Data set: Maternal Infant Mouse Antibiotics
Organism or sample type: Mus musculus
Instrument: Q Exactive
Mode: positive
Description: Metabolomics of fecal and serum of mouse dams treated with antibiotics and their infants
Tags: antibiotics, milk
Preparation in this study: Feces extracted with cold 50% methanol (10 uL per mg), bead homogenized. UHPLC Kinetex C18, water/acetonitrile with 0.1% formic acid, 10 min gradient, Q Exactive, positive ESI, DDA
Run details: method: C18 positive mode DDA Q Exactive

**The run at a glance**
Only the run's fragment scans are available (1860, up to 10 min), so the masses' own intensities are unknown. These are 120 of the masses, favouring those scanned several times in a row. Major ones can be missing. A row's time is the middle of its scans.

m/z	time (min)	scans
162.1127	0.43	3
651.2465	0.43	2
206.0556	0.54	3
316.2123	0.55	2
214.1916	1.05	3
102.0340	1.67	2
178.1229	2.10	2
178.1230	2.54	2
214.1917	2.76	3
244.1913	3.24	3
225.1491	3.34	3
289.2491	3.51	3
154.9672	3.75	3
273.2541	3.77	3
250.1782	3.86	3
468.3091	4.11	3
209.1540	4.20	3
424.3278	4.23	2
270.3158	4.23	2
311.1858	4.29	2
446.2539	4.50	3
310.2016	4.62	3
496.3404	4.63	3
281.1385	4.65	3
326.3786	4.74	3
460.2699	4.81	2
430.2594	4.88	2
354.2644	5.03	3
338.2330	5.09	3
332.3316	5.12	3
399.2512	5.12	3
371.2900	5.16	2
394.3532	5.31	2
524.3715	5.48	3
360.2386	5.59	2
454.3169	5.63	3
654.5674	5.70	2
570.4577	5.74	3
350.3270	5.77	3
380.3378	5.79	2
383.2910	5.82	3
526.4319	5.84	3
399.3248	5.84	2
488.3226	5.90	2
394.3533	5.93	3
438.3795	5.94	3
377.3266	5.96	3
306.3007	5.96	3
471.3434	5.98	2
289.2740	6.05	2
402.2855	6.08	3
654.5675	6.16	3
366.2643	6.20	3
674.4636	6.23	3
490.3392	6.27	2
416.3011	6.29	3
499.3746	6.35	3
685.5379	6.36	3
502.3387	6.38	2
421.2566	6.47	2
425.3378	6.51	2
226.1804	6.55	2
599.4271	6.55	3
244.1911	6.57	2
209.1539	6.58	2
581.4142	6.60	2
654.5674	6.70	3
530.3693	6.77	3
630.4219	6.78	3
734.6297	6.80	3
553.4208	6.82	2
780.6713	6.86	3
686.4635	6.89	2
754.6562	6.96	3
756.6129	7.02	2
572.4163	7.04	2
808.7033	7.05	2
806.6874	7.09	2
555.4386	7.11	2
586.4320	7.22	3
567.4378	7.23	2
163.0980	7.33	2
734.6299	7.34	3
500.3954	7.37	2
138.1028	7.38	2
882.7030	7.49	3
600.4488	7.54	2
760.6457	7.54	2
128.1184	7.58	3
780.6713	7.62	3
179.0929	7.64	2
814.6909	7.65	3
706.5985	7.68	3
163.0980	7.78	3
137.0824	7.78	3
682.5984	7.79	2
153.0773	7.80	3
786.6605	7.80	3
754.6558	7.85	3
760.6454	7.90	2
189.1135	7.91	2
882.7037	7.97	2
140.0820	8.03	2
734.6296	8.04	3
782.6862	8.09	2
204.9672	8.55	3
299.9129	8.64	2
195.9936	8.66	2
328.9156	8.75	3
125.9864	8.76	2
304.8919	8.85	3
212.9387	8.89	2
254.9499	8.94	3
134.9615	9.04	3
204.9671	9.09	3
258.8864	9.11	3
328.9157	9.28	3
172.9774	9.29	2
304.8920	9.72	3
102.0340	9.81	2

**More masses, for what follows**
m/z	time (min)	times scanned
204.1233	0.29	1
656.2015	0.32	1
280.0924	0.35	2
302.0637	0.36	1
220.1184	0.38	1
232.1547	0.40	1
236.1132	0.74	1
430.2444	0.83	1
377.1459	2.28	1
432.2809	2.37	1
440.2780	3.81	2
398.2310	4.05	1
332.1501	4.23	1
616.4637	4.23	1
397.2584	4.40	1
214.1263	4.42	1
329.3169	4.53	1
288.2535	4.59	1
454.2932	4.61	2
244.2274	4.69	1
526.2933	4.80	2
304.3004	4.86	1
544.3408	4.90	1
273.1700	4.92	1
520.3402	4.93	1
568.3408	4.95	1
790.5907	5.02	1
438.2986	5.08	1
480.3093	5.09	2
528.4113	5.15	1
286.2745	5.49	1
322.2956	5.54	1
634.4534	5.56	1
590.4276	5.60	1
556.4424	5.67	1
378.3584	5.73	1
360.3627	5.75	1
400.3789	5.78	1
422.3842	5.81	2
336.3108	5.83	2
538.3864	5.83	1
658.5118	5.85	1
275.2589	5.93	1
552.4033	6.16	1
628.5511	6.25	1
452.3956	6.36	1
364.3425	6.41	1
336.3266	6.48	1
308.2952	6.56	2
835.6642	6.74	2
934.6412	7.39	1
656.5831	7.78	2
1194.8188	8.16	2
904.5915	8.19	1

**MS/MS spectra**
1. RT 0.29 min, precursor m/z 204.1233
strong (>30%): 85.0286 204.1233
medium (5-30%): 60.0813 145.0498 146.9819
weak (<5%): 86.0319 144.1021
C9H18NO4, seen as [M]+. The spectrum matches Acetylcarnitine, CC(=O)OC(CC(=O)O)C[N+](C)(C)C (MSI level 2). Compound class: Lipids and lipid-like molecules > Fatty Acyls.
Assigned peaks:
60.0813 = C3H10N+ protonated trimethylamine
85.0286 = C4H5O2+ acylcarnitine marker
144.1021 = C7H14NO2+ (loss of C2H4O2)
145.0498 = C6H9O4+ (loss of C3H9N)
204.1233 = precursor

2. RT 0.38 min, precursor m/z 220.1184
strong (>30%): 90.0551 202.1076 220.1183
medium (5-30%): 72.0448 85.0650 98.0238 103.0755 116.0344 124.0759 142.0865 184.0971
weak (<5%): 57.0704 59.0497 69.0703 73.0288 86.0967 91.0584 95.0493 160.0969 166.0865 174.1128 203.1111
pantothenic acid, C9H17NO5, [M+H]+, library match (level 2). SMILES CC(C)(CO)C(O)C(=O)NCCC(=O)O. Class: Organic oxygen compounds > Organooxygen compounds.
Assigned peaks:
57.0704 = C4H9+
59.0497 = C3H7O+
69.0703 = C5H9+
72.0448 = C3H6NO+
73.0288 = C3H5O2+
85.0650 = C5H9O+
86.0967 = C5H12N+
90.0551 = C3H8NO2+
95.0493 = C6H7O+
98.0238 = C4H4NO2+
103.0755 = C5H11O2+
116.0344 = C4H6NO3+
124.0759 = C7H10NO+
142.0865 = C7H12NO2+ (loss of C2H6O3)
160.0969 = C7H14NO3+ (loss of C2H4O2)
166.0865 = C9H12NO2+ (loss of 3 H2O)
174.1128 = C8H16NO3+ (loss of CH2O2)
184.0971 = C9H14NO3+ (loss of 2 H2O)
202.1076 = C9H16NO4+ (loss of H2O)
220.1183 = precursor

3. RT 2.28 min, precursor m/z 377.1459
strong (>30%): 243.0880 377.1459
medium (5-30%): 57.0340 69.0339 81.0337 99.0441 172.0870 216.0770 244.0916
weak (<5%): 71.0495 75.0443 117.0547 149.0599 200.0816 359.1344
[M+H]+, C17H20N4O6, Cc1cc2nc3c(O)nc(=O)nc-3n(CC(O)C(O)C(O)CO)c2cc1C, Riboflavin [level 2]. Belongs to Organoheterocyclic compounds > Pteridines and derivatives.
Assigned peaks:
57.0340 = C3H5O+
69.0339 = C4H5O+
71.0495 = C4H7O+
75.0443 = C3H7O2+
81.0337 = C5H5O+
99.0441 = C5H7O2+
117.0547 = C5H9O3+
172.0870 = C10H10N3+
200.0816 = C11H10N3O+
216.0770 = C11H10N3O2+
243.0880 = C12H11N4O2+
377.1459 = precursor

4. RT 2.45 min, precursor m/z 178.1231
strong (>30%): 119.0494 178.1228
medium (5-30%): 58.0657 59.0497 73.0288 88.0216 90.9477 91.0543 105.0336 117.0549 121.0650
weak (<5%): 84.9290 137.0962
Tentatively trimethyl(phenacyl)azanium, C[N+](C)(C)CC(=O)c1ccccc1 (C11H16NO, [M]+). (p = 0.54).
Assigned peaks:
58.0657 = C3H8N+
59.0497 = C3H7O+
91.0543 = C7H7+ (loss of C4H9NO)
105.0336 = C7H5O+ (loss of C4H11N)
119.0494 = C8H7O+ (loss of C3H9N)
121.0650 = C8H9O+ (loss of C3H7N)
137.0962 = C9H13O+ (loss of C2H3N)
178.1228 = precursor
Possible structures for C11H16NO [M]+ (probability):
54% trimethyl(phenacyl)azanium, C[N+](C)(C)CC(=O)c1ccccc1
46% not listed

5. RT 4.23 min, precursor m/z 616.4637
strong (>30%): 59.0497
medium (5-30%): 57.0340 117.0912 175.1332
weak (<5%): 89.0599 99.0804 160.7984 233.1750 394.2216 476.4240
Likely PPG (10), CC(O)COC(C)COC(C)COC(C)COC(C)COC(C)COC(C)COC(C)COC(C)COC(C)CO (C30H62O11, [M+NH4]+). (p = 0.80). Class: Organooxygen compounds.
Assigned peaks:
57.0340 = C3H5O+
59.0497 = C3H7O+
89.0599 = C4H9O2+
117.0912 = C6H13O2+
175.1332 = C9H19O3+
Possible structures for C30H62O11 [M+NH4]+ (probability):
80% PPG (10), CC(O)COC(C)COC(C)COC(C)COC(C)COC(C)COC(C)COC(C)COC(C)COC(C)CO
6% CC(O)COC(C)COC(C)COC(C)COC(C)COCC(C)OCC(C)OCC(C)OCC(C)OCC(C)O
14% not listed

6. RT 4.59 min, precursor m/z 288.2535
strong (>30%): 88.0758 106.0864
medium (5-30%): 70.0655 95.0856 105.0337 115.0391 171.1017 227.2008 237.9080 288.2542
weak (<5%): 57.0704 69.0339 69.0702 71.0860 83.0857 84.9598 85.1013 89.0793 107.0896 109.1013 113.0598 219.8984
[M+H]+ of C16H33NO3. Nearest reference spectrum Lauryl diethanolamide, CCCCCCCCCCCC(=O)N(CCO)CCO; the fit is partial, so an isomer is as likely. The spectrum does not place double bonds or branches. Belongs to Lipids and lipid-like molecules / Fatty Acyls.
Assigned peaks:
57.0704 = C4H9+
70.0655 = C4H8N+
71.0860 = C5H11+
83.0857 = C6H11+
85.1013 = C6H13+
88.0758 = C4H10NO+
95.0856 = C7H11+
106.0864 = C4H12NO2+
109.1013 = C8H13+
227.2008 = C14H27O2+ (loss of C2H7NO)
288.2542 = precursor

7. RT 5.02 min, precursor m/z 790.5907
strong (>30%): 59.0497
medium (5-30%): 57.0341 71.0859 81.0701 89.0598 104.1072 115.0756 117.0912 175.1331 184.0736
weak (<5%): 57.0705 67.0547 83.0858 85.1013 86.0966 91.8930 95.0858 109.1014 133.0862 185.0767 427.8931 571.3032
Likely CC(O)COC(C)COC(C)COC(C)COC(C)COC(C)COC(C)COC(C)COC(C)COC(C)COC(C)COC(C)COC(C)CO (C39H80O14, [M+NH4]+). (p = 0.75). Class: Organooxygen compounds.
Assigned peaks:
57.0341 = C3H5O+
59.0497 = C3H7O+
67.0547 = C5H7+
71.0859 = C5H11+
81.0701 = C6H9+
89.0598 = C4H9O2+
115.0756 = C6H11O2+
117.0912 = C6H13O2+
133.0862 = C6H13O3+
175.1331 = C9H19O3+
Possible structures for C39H80O14 [M+NH4]+ (probability):
75% CC(O)COC(C)COC(C)COC(C)COC(C)COC(C)COC(C)COC(C)COC(C)COC(C)COC(C)COC(C)COC(C)CO
25% not listed

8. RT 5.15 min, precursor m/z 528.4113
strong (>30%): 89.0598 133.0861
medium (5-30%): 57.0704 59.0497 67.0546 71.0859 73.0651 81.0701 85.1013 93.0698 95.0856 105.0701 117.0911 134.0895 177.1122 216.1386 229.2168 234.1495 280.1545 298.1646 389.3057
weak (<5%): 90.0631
Tentatively CCCCCCCCCCOCCOCCOCCOCCOCCOCCOCCOCCO or a related isomer (C26H54O9, [M+NH4]+). (p = 0.66). Class: Organooxygen compounds.
Assigned peaks:
57.0704 = C4H9+
59.0497 = C3H7O+
67.0546 = C5H7+
71.0859 = C5H11+
73.0651 = C4H9O+
81.0701 = C6H9+
85.1013 = C6H13+
89.0598 = C4H9O2+
93.0698 = C7H9+
95.0856 = C7H11+
105.0701 = C8H9+
117.0911 = C6H13O2+
133.0861 = C6H13O3+
177.1122 = C8H17O4+
216.1386 = C14H18NO+
229.2168 = C14H29O2+
234.1495 = C14H20NO2+

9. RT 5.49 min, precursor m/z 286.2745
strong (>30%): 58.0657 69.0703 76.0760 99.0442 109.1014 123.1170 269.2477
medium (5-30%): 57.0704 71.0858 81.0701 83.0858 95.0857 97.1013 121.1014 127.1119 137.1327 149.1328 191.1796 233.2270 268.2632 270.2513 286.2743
Tentatively Pentadecanoyl Ethanolamide, CCCCCCCCCCCCCCC(=O)NCCO or a related isomer (C17H35NO2, [M+H]+). (p = 0.51).
Assigned peaks:
57.0704 = C4H9+
58.0657 = C3H8N+
69.0703 = C5H9+
71.0858 = C5H11+
76.0760 = C3H10NO+
81.0701 = C6H9+
83.0858 = C6H11+
95.0857 = C7H11+
97.1013 = C7H13+
99.0442 = C5H7O2+
109.1014 = C8H13+
121.1014 = C9H13+
123.1170 = C9H15+
127.1119 = C8H15O+
137.1327 = C10H17+
149.1328 = C11H17+
191.1796 = C14H23+
233.2270 = C17H29+ (loss of 2 H2O + NH3)
268.2632 = C17H34NO+ (loss of H2O)
269.2477 = C17H33O2+ (loss of NH3)
286.2743 = precursor

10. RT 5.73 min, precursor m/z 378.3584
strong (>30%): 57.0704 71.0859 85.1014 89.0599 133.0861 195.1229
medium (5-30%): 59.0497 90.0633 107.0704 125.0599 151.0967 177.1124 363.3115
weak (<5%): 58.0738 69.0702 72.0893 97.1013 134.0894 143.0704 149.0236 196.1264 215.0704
Tentatively 2-[2-(2-pentadecoxyethoxy)ethoxy]ethanol, CCCCCCCCCCCCCCCOCCOCCOCCO or a related isomer (C21H44O4, [M+NH4]+). (p = 0.50). Class: Organooxygen compounds.
Assigned peaks:
57.0704 = C4H9+
59.0497 = C3H7O+
69.0702 = C5H9+
71.0859 = C5H11+
85.1014 = C6H13+
107.0704 = C4H11O3+
151.0967 = C6H15O4+

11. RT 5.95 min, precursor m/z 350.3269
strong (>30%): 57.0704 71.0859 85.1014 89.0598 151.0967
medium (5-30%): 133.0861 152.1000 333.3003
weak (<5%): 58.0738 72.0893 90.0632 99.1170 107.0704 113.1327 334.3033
Tentatively 2-[2-(2-tridecoxyethoxy)ethoxy]ethanol, CCCCCCCCCCCCCOCCOCCOCCO or a related isomer (C19H40O4, [M+NH4]+). (p = 0.59). Class: Organooxygen compounds.
Assigned peaks:
57.0704 = C4H9+
71.0859 = C5H11+
85.1014 = C6H13+
107.0704 = C4H11O3+
151.0967 = C6H15O4+
333.3003 = C19H41O4+ (loss of NH3)

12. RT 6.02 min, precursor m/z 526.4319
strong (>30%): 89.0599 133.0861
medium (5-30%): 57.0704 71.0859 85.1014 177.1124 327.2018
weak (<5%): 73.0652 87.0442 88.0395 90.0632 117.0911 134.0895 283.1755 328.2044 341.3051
Tentatively CCCCCCCCCCCCCOCCOCCOCCOCCOCCOCCOCCO or a related isomer (C27H56O8, [M+NH4]+). (p = 0.69). Class: Organooxygen compounds.
Assigned peaks:
57.0704 = C4H9+
71.0859 = C5H11+
85.1014 = C6H13+
327.2018 = C14H31O8+

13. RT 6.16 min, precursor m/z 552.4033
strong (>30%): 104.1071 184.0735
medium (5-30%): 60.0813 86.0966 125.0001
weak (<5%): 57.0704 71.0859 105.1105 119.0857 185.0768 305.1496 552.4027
lysophosphatidylcholine; LPC 20:0; C28H58NO7P; [M+H]+.
Assigned peaks:
60.0813 = C3H10N+
86.0966 = C5H12N+
104.1071 = C5H14NO+
125.0001 = C2H6O4P+
184.0735 = C5H15NO4P+
552.4027 = precursor

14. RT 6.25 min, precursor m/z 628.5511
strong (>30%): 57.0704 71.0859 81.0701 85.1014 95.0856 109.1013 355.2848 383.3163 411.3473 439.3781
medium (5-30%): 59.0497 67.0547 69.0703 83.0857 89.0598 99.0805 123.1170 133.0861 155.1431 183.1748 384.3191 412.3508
Level 3: TG 34:0 | C37H70O6 | [M+NH4]+.
Assigned peaks:
57.0704 = C4H9+
59.0497 = C3H7O+
67.0547 = C5H7+
69.0703 = C5H9+
71.0859 = C5H11+
81.0701 = C6H9+
83.0857 = C6H11+
85.1014 = C6H13+
95.0856 = C7H11+
99.0805 = C6H11O+
109.1013 = C8H13+
123.1170 = C9H15+
155.1431 = C10H19O+
183.1748 = C12H23O+
355.2848 = C21H39O4+
383.3163 = C23H43O4+
411.3473 = C25H47O4+
439.3781 = C27H51O4+

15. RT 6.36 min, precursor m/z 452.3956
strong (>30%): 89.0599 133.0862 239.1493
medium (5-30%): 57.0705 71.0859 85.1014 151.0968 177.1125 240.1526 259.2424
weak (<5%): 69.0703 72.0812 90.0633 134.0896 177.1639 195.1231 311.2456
Likely CCCCCCCCCCCCCCOCCOCCOCCOCCOCCO or a close isomer (C24H50O6, [M+NH4]+). (p = 0.73). Class: Organooxygen compounds.
Assigned peaks:
57.0705 = C4H9+
71.0859 = C5H11+
85.1014 = C6H13+
151.0968 = C6H15O4+
239.1493 = C10H23O6+

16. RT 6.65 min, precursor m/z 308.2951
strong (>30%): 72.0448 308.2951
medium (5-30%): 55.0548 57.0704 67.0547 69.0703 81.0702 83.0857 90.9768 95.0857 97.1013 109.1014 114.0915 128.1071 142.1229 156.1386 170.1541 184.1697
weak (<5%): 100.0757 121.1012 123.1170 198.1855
A weak lead: FA 18:2 amide of dimethylamine, C20H37NO, [M+H]+. (p = 0.60).
Assigned peaks:
55.0548 = C4H7+
57.0704 = C4H9+
67.0547 = C5H7+
69.0703 = C5H9+
72.0448 = C3H6NO+
81.0702 = C6H9+
83.0857 = C6H11+
95.0857 = C7H11+
97.1013 = C7H13+
100.0757 = C5H10NO+
109.1014 = C8H13+
114.0915 = C6H12NO+
121.1012 = C9H13+
123.1170 = C9H15+
128.1071 = C7H14NO+
142.1229 = C8H16NO+
156.1386 = C9H18NO+
170.1541 = C10H20NO+
184.1697 = C11H22NO+
198.1855 = C12H24NO+
308.2951 = precursor

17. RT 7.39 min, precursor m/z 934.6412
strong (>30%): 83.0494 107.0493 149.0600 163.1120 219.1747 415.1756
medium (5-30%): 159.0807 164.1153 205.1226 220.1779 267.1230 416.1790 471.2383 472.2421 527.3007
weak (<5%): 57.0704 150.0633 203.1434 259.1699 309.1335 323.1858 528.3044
Tentatively CC(C)(C)c1cc(CCC(=O)OCC(CO)(COC(=O)CCc2cc(C(C)(C)C)c(O)c(C(C)(C)C)c2)COC(=O)CCc2cc(C(C)(C)C)c(O)c(C(C)(C)C)c2)cc(C(C)(C)C)c1O (C56H84O10, [M+NH4]+). (p = 0.68). Class: Benzene and substituted derivatives.
Assigned peaks:
83.0494 = C5H7O+
107.0493 = C7H7O+
149.0600 = C9H9O2+
159.0807 = C11H11O+
163.1120 = C11H15O+
205.1226 = C13H17O2+
219.1747 = C15H23O+
259.1699 = C17H23O2+
267.1230 = C14H19O5+
415.1756 = C23H27O7+
471.2383 = C27H35O7+
527.3007 = C31H43O7+
Possible structures for C56H84O10 [M+NH4]+ (probability):
68% CC(C)(C)c1cc(CCC(=O)OCC(CO)(COC(=O)CCc2cc(C(C)(C)C)c(O)c(C(C)(C)C)c2)COC(=O)CCc2cc(C(C)(C)C)c(O)c(C(C)(C)C)c2)cc(C(C)(C)C)c1O
32% not listed

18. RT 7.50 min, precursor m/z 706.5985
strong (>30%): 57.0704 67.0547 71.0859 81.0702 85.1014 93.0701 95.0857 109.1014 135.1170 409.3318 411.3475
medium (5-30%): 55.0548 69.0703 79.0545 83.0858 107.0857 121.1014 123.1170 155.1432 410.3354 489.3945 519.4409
triacylglycerol; TG 40:3; C43H76O6; [M+NH4]+. Only the total of carbons and double bonds is known.
Assigned peaks:
55.0548 = C4H7+
57.0704 = C4H9+
67.0547 = C5H7+
69.0703 = C5H9+
71.0859 = C5H11+
79.0545 = C6H7+
81.0702 = C6H9+
83.0858 = C6H11+
85.1014 = C6H13+
93.0701 = C7H9+
95.0857 = C7H11+
107.0857 = C8H11+
109.1014 = C8H13+
121.1014 = C9H13+
123.1170 = C9H15+
135.1170 = C10H15+
155.1432 = C10H19O+
409.3318 = C25H45O4+
411.3475 = C25H47O4+
489.3945 = C31H53O4+
519.4409 = C33H59O4+

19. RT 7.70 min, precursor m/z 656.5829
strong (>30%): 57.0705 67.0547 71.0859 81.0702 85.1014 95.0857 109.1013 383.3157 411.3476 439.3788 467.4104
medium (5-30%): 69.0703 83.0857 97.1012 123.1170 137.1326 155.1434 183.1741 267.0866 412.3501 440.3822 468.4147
Level 3: TG 36:0 | C39H74O6 | [M+NH4]+.
Assigned peaks:
57.0705 = C4H9+
67.0547 = C5H7+
69.0703 = C5H9+
71.0859 = C5H11+
81.0702 = C6H9+
83.0857 = C6H11+
85.1014 = C6H13+
95.0857 = C7H11+
97.1012 = C7H13+
109.1013 = C8H13+
123.1170 = C9H15+
137.1326 = C10H17+
155.1434 = C10H19O+
183.1741 = C12H23O+
383.3157 = C23H43O4+
411.3476 = C25H47O4+
439.3788 = C27H51O4+
467.4104 = C29H55O4+

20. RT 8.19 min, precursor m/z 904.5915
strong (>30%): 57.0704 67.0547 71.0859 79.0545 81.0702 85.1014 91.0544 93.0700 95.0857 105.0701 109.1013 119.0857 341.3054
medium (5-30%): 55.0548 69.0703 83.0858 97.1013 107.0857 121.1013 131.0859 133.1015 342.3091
Lipid PI 38:4 (C47H83O13P, [M+NH4]+); chains and positions are not fixed. (p = 0.93).
Assigned peaks:
55.0548 = C4H7+
57.0704 = C4H9+
67.0547 = C5H7+
69.0703 = C5H9+
71.0859 = C5H11+
79.0545 = C6H7+
81.0702 = C6H9+
83.0858 = C6H11+
85.1014 = C6H13+
91.0544 = C7H7+
93.0700 = C7H9+
95.0857 = C7H11+
97.1013 = C7H13+
105.0701 = C8H9+
107.0857 = C8H11+
109.1013 = C8H13+
119.0857 = C9H11+
121.1013 = C9H13+
131.0859 = C10H11+
133.1015 = C10H13+
341.3054 = C21H41O3+

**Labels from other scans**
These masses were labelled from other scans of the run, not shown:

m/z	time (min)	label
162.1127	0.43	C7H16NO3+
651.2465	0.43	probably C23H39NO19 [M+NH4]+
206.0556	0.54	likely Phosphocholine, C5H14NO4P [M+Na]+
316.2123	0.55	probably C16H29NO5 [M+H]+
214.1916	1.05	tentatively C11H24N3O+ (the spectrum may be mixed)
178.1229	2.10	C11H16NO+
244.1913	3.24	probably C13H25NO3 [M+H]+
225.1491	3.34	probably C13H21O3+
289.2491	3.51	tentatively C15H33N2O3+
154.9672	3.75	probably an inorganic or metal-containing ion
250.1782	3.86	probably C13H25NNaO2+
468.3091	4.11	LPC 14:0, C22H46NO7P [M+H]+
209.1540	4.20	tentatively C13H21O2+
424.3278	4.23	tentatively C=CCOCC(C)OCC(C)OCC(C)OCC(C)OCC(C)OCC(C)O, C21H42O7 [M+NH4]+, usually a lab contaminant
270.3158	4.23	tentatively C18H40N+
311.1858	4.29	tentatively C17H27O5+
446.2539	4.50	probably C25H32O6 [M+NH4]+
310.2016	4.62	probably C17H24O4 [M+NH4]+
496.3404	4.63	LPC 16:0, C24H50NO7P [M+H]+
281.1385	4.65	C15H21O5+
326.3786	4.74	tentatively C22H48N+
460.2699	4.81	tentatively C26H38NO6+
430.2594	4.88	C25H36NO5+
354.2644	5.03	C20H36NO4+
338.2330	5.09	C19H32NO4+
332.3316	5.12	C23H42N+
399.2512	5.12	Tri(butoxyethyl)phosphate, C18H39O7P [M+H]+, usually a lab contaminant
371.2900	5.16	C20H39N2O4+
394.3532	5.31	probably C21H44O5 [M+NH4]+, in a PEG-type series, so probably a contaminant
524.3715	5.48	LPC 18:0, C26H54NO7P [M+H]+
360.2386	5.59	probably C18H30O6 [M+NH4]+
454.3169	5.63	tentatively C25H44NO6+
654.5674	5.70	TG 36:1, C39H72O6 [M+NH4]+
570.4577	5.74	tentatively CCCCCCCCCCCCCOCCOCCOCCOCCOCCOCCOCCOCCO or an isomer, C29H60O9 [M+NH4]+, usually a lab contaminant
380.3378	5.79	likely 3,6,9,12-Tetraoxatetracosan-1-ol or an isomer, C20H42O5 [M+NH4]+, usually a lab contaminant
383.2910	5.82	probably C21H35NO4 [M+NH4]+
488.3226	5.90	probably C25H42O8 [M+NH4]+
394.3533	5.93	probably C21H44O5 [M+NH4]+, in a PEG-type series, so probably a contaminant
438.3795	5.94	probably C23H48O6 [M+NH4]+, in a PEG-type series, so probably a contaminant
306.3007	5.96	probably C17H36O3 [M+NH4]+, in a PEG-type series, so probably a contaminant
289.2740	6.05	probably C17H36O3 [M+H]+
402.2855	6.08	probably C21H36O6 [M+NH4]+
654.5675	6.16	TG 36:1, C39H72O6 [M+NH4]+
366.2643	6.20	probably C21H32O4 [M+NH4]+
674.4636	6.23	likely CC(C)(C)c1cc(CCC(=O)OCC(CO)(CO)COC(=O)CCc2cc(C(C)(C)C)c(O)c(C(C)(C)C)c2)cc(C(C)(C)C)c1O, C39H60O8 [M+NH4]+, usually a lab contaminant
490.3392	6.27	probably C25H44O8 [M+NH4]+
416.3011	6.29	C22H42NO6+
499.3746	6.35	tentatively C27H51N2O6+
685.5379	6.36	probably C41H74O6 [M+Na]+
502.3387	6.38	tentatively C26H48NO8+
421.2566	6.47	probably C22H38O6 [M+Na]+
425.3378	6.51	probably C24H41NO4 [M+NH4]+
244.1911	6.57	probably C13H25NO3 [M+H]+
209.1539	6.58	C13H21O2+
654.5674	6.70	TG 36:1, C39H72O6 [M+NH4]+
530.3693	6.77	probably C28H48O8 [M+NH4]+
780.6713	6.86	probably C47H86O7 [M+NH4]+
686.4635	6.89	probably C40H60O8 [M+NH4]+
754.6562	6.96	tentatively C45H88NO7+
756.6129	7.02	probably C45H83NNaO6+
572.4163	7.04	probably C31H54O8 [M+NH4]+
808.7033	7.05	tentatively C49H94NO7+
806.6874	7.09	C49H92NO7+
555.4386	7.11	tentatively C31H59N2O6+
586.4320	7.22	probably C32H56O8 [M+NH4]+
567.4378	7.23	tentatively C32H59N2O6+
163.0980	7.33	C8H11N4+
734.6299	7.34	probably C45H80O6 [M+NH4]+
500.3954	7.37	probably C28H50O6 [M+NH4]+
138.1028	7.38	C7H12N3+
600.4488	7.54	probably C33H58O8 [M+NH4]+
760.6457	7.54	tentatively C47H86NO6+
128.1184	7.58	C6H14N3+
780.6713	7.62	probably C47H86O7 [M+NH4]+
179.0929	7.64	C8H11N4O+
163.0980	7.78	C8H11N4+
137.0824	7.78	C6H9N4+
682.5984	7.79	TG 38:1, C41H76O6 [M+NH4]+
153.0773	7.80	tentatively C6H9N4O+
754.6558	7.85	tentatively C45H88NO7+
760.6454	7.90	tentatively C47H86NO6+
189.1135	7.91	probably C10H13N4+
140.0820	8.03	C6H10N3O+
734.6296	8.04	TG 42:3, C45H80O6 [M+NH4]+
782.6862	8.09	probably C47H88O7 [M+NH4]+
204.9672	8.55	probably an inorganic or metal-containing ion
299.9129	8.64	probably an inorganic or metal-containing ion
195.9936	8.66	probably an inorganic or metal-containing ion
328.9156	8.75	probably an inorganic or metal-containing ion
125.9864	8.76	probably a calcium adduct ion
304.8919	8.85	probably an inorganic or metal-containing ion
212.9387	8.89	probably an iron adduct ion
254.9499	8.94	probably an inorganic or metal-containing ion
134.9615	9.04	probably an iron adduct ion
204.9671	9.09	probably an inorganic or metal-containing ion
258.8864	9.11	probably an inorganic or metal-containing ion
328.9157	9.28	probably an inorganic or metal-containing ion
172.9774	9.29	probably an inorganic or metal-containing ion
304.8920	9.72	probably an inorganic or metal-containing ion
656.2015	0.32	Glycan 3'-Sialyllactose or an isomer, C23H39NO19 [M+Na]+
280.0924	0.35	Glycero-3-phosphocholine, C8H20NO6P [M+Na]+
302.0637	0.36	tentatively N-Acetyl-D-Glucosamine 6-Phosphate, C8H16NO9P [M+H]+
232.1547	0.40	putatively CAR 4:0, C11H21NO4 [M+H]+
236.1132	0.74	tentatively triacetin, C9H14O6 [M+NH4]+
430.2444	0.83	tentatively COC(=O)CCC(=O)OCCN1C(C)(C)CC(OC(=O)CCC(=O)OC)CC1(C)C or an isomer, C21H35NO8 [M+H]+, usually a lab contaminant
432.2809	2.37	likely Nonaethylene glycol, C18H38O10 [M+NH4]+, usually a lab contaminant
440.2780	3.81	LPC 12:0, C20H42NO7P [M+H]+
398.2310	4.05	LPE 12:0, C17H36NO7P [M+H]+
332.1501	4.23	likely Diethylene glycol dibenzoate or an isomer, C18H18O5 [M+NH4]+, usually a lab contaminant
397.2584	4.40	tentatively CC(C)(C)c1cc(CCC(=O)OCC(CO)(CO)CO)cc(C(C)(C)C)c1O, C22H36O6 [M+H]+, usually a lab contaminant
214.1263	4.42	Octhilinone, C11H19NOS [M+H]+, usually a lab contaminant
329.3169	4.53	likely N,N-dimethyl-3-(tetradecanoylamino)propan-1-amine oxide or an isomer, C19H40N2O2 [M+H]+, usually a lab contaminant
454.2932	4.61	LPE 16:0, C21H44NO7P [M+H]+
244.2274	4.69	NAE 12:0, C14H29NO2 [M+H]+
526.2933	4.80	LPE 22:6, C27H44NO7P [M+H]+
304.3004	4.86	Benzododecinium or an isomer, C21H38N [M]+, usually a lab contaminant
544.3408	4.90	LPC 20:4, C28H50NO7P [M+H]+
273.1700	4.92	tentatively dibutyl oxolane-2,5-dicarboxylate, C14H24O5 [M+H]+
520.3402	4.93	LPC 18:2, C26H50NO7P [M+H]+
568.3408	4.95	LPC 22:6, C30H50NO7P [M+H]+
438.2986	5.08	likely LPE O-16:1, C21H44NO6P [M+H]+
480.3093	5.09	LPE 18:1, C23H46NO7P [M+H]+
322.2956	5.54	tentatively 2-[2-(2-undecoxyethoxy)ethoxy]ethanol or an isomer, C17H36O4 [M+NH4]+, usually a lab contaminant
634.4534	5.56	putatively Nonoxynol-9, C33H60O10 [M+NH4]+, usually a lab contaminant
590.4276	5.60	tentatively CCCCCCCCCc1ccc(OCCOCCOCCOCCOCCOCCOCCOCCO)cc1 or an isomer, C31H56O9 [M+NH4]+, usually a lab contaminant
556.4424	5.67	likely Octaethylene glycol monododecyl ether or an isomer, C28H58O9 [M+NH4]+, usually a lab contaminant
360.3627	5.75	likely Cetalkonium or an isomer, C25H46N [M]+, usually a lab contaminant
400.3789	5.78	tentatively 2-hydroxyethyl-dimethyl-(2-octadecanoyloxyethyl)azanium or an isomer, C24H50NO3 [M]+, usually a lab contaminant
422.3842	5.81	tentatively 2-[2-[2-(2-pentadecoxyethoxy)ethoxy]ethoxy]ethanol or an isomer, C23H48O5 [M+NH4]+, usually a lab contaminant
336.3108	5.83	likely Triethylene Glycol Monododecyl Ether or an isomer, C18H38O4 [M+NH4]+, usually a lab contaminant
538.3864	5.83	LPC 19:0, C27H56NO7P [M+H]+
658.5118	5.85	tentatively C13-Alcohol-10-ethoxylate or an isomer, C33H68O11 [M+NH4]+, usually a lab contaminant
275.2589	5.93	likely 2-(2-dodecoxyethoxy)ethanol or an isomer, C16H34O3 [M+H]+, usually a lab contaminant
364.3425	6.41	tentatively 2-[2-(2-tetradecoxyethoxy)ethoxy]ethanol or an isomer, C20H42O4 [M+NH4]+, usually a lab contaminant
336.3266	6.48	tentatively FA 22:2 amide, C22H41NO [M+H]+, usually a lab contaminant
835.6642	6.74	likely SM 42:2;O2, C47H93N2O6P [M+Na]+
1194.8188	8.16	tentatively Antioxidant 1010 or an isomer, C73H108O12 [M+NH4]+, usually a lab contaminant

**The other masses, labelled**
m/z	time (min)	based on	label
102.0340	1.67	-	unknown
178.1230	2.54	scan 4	tentatively trimethyl(phenacyl)azanium, C11H16NO [M]+
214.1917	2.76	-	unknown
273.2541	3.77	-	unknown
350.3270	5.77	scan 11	tentatively 2-[2-(2-tridecoxyethoxy)ethoxy]ethanol or an isomer, C19H40O4 [M+NH4]+, usually a lab contaminant
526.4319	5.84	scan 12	tentatively CCCCCCCCCCCCCOCCOCCOCCOCCOCCOCCOCCO or an isomer, C27H56O8 [M+NH4]+, usually a lab contaminant
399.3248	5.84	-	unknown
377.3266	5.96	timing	probably [M+H]+ of the molecule that gives 394.3533 (C21H44O5), in a PEG-type series, so probably a contaminant
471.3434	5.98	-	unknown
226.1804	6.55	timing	probably [M+H-H2O]+ of the molecule that gives 244.1911 (C13H25NO3)
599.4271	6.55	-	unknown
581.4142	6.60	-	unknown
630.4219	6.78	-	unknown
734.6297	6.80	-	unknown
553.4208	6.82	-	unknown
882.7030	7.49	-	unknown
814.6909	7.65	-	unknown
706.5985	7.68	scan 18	TG 40:3, C43H76O6 [M+NH4]+
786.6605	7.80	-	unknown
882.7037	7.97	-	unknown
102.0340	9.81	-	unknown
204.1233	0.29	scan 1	putatively Acetylcarnitine, C9H18NO4 [M]+
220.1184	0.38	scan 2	putatively pantothenic acid, C9H17NO5 [M+H]+
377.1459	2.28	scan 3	putatively Riboflavin, C17H20N4O6 [M+H]+
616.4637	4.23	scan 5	likely PPG (10), C30H62O11 [M+NH4]+, usually a lab contaminant
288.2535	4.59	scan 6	tentatively Lauryl diethanolamide or an isomer, C16H33NO3 [M+H]+, usually a lab contaminant
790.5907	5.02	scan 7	likely CC(O)COC(C)COC(C)COC(C)COC(C)COC(C)COC(C)COC(C)COC(C)COC(C)COC(C)COC(C)COC(C)CO, C39H80O14 [M+NH4]+, usually a lab contaminant
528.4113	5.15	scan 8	tentatively CCCCCCCCCCOCCOCCOCCOCCOCCOCCOCCOCCO or an isomer, C26H54O9 [M+NH4]+, usually a lab contaminant
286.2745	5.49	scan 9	tentatively Pentadecanoyl Ethanolamide or an isomer, C17H35NO2 [M+H]+
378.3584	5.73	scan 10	tentatively 2-[2-(2-pentadecoxyethoxy)ethoxy]ethanol or an isomer, C21H44O4 [M+NH4]+, usually a lab contaminant
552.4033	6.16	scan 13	LPC 20:0, C28H58NO7P [M+H]+
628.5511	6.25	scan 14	TG 34:0, C37H70O6 [M+NH4]+
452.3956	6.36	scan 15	likely CCCCCCCCCCCCCCOCCOCCOCCOCCOCCO or an isomer, C24H50O6 [M+NH4]+, usually a lab contaminant
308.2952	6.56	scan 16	tentatively FA 18:2 amide of dimethylamine, C20H37NO [M+H]+
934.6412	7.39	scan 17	tentatively CC(C)(C)c1cc(CCC(=O)OCC(CO)(COC(=O)CCc2cc(C(C)(C)C)c(O)c(C(C)(C)C)c2)COC(=O)CCc2cc(C(C)(C)C)c(O)c(C(C)(C)C)c2)cc(C(C)(C)C)c1O, C56H84O10 [M+NH4]+, usually a lab contaminant
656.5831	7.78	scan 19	TG 36:0, C39H74O6 [M+NH4]+
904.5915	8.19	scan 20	PI 38:4, C47H83O13P [M+NH4]+

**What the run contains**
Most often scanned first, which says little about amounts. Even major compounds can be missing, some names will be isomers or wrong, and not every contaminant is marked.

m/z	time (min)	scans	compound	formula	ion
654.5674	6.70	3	TG 36:1	C39H72O6	[M+NH4]+
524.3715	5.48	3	LPC 18:0	C26H54NO7P	[M+H]+
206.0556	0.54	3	likely Phosphocholine	C5H14NO4P	[M+Na]+
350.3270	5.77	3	tentatively 2-[2-(2-tridecoxyethoxy)ethoxy]ethanol or an isomer, usually a lab contaminant	C19H40O4	[M+NH4]+
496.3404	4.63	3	LPC 16:0	C24H50NO7P	[M+H]+
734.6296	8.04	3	TG 42:3	C45H80O6	[M+NH4]+
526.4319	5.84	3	tentatively CCCCCCCCCCCCCOCCOCCOCCOCCOCCOCCOCCO or an isomer, usually a lab contaminant	C27H56O8	[M+NH4]+
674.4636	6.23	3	likely CC(C)(C)c1cc(CCC(=O)OCC(CO)(CO)COC(=O)CCc2cc(C(C)(C)C)c(O)c(C(C)(C)C)c2)cc(C(C)(C)C)c1O, usually a lab contaminant	C39H60O8	[M+NH4]+
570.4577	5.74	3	tentatively CCCCCCCCCCCCCOCCOCCOCCOCCOCCOCCOCCOCCO or an isomer, usually a lab contaminant	C29H60O9	[M+NH4]+
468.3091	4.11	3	LPC 14:0	C22H46NO7P	[M+H]+
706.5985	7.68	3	TG 40:3	C43H76O6	[M+NH4]+
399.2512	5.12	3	Tri(butoxyethyl)phosphate, usually a lab contaminant	C18H39O7P	[M+H]+
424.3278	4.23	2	tentatively C=CCOCC(C)OCC(C)OCC(C)OCC(C)OCC(C)OCC(C)O, usually a lab contaminant	C21H42O7	[M+NH4]+
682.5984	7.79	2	TG 38:1	C41H76O6	[M+NH4]+
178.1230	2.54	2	tentatively trimethyl(phenacyl)azanium	C11H16NO	[M]+
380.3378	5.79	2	likely 3,6,9,12-Tetraoxatetracosan-1-ol or an isomer, usually a lab contaminant	C20H42O5	[M+NH4]+
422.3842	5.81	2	tentatively 2-[2-[2-(2-pentadecoxyethoxy)ethoxy]ethoxy]ethanol or an isomer, usually a lab contaminant	C23H48O5	[M+NH4]+
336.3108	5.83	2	likely Triethylene Glycol Monododecyl Ether or an isomer, usually a lab contaminant	C18H38O4	[M+NH4]+
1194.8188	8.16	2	tentatively Antioxidant 1010 or an isomer, usually a lab contaminant	C73H108O12	[M+NH4]+
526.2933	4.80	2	LPE 22:6	C27H44NO7P	[M+H]+
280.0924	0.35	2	Glycero-3-phosphocholine	C8H20NO6P	[M+Na]+
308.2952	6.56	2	tentatively FA 18:2 amide of dimethylamine	C20H37NO	[M+H]+
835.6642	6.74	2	likely SM 42:2;O2	C47H93N2O6P	[M+Na]+
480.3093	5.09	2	LPE 18:1	C23H46NO7P	[M+H]+
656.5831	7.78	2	TG 36:0	C39H74O6	[M+NH4]+
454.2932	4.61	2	LPE 16:0	C21H44NO7P	[M+H]+
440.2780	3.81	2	LPC 12:0	C20H42NO7P	[M+H]+
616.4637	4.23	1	likely PPG (10), usually a lab contaminant	C30H62O11	[M+NH4]+
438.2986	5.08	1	likely LPE O-16:1	C21H44NO6P	[M+H]+
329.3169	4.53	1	likely N,N-dimethyl-3-(tetradecanoylamino)propan-1-amine oxide or an isomer, usually a lab contaminant	C19H40N2O2	[M+H]+
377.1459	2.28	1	putatively Riboflavin	C17H20N4O6	[M+H]+
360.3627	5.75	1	likely Cetalkonium or an isomer, usually a lab contaminant	C25H46N	[M]+
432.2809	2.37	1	likely Nonaethylene glycol, usually a lab contaminant	C18H38O10	[M+NH4]+
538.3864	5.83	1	LPC 19:0	C27H56NO7P	[M+H]+
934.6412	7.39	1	tentatively CC(C)(C)c1cc(CCC(=O)OCC(CO)(COC(=O)CCc2cc(C(C)(C)C)c(O)c(C(C)(C)C)c2)COC(=O)CCc2cc(C(C)(C)C)c(O)c(C(C)(C)C)c2)cc(C(C)(C)C)c1O, usually a lab contaminant	C56H84O10	[M+NH4]+
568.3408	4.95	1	LPC 22:6	C30H50NO7P	[M+H]+
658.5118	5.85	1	tentatively C13-Alcohol-10-ethoxylate or an isomer, usually a lab contaminant	C33H68O11	[M+NH4]+
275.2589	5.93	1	likely 2-(2-dodecoxyethoxy)ethanol or an isomer, usually a lab contaminant	C16H34O3	[M+H]+
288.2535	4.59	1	tentatively Lauryl diethanolamide or an isomer, usually a lab contaminant	C16H33NO3	[M+H]+
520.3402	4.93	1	LPC 18:2	C26H50NO7P	[M+H]+
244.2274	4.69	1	NAE 12:0	C14H29NO2	[M+H]+
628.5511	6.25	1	TG 34:0	C37H70O6	[M+NH4]+
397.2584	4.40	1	tentatively CC(C)(C)c1cc(CCC(=O)OCC(CO)(CO)CO)cc(C(C)(C)C)c1O, usually a lab contaminant	C22H36O6	[M+H]+
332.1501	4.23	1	likely Diethylene glycol dibenzoate or an isomer, usually a lab contaminant	C18H18O5	[M+NH4]+
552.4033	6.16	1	LPC 20:0	C28H58NO7P	[M+H]+
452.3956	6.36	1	likely CCCCCCCCCCCCCCOCCOCCOCCOCCOCCO or an isomer, usually a lab contaminant	C24H50O6	[M+NH4]+
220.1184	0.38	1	putatively pantothenic acid	C9H17NO5	[M+H]+
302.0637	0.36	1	tentatively N-Acetyl-D-Glucosamine 6-Phosphate	C8H16NO9P	[M+H]+
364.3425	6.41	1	tentatively 2-[2-(2-tetradecoxyethoxy)ethoxy]ethanol or an isomer, usually a lab contaminant	C20H42O4	[M+NH4]+
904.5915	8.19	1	PI 38:4	C47H83O13P	[M+NH4]+
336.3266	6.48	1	tentatively FA 22:2 amide, usually a lab contaminant	C22H41NO	[M+H]+
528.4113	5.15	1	tentatively CCCCCCCCCCOCCOCCOCCOCCOCCOCCOCCOCCO or an isomer, usually a lab contaminant	C26H54O9	[M+NH4]+
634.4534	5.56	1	putatively Nonoxynol-9, usually a lab contaminant	C33H60O10	[M+NH4]+
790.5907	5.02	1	likely CC(O)COC(C)COC(C)COC(C)COC(C)COC(C)COC(C)COC(C)COC(C)COC(C)COC(C)COC(C)COC(C)CO, usually a lab contaminant	C39H80O14	[M+NH4]+
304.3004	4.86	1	Benzododecinium or an isomer, usually a lab contaminant	C21H38N	[M]+
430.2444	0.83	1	tentatively COC(=O)CCC(=O)OCCN1C(C)(C)CC(OC(=O)CCC(=O)OC)CC1(C)C or an isomer, usually a lab contaminant	C21H35NO8	[M+H]+
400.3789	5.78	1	tentatively 2-hydroxyethyl-dimethyl-(2-octadecanoyloxyethyl)azanium or an isomer, usually a lab contaminant	C24H50NO3	[M]+
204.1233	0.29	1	putatively Acetylcarnitine	C9H18NO4	[M]+
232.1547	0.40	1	putatively CAR 4:0	C11H21NO4	[M+H]+
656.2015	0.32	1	Glycan 3'-Sialyllactose or an isomer	C23H39NO19	[M+Na]+
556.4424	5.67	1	likely Octaethylene glycol monododecyl ether or an isomer, usually a lab contaminant	C28H58O9	[M+NH4]+
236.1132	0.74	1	tentatively triacetin	C9H14O6	[M+NH4]+
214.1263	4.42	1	Octhilinone, usually a lab contaminant	C11H19NOS	[M+H]+
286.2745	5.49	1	tentatively Pentadecanoyl Ethanolamide or an isomer	C17H35NO2	[M+H]+
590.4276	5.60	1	tentatively CCCCCCCCCc1ccc(OCCOCCOCCOCCOCCOCCOCCOCCO)cc1 or an isomer, usually a lab contaminant	C31H56O9	[M+NH4]+
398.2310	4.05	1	LPE 12:0	C17H36NO7P	[M+H]+
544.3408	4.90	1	LPC 20:4	C28H50NO7P	[M+H]+
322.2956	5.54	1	tentatively 2-[2-(2-undecoxyethoxy)ethoxy]ethanol or an isomer, usually a lab contaminant	C17H36O4	[M+NH4]+
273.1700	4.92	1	tentatively dibutyl oxolane-2,5-dicarboxylate	C14H24O5	[M+H]+
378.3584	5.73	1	tentatively 2-[2-(2-pentadecoxyethoxy)ethoxy]ethanol or an isomer, usually a lab contaminant	C21H44O4	[M+NH4]+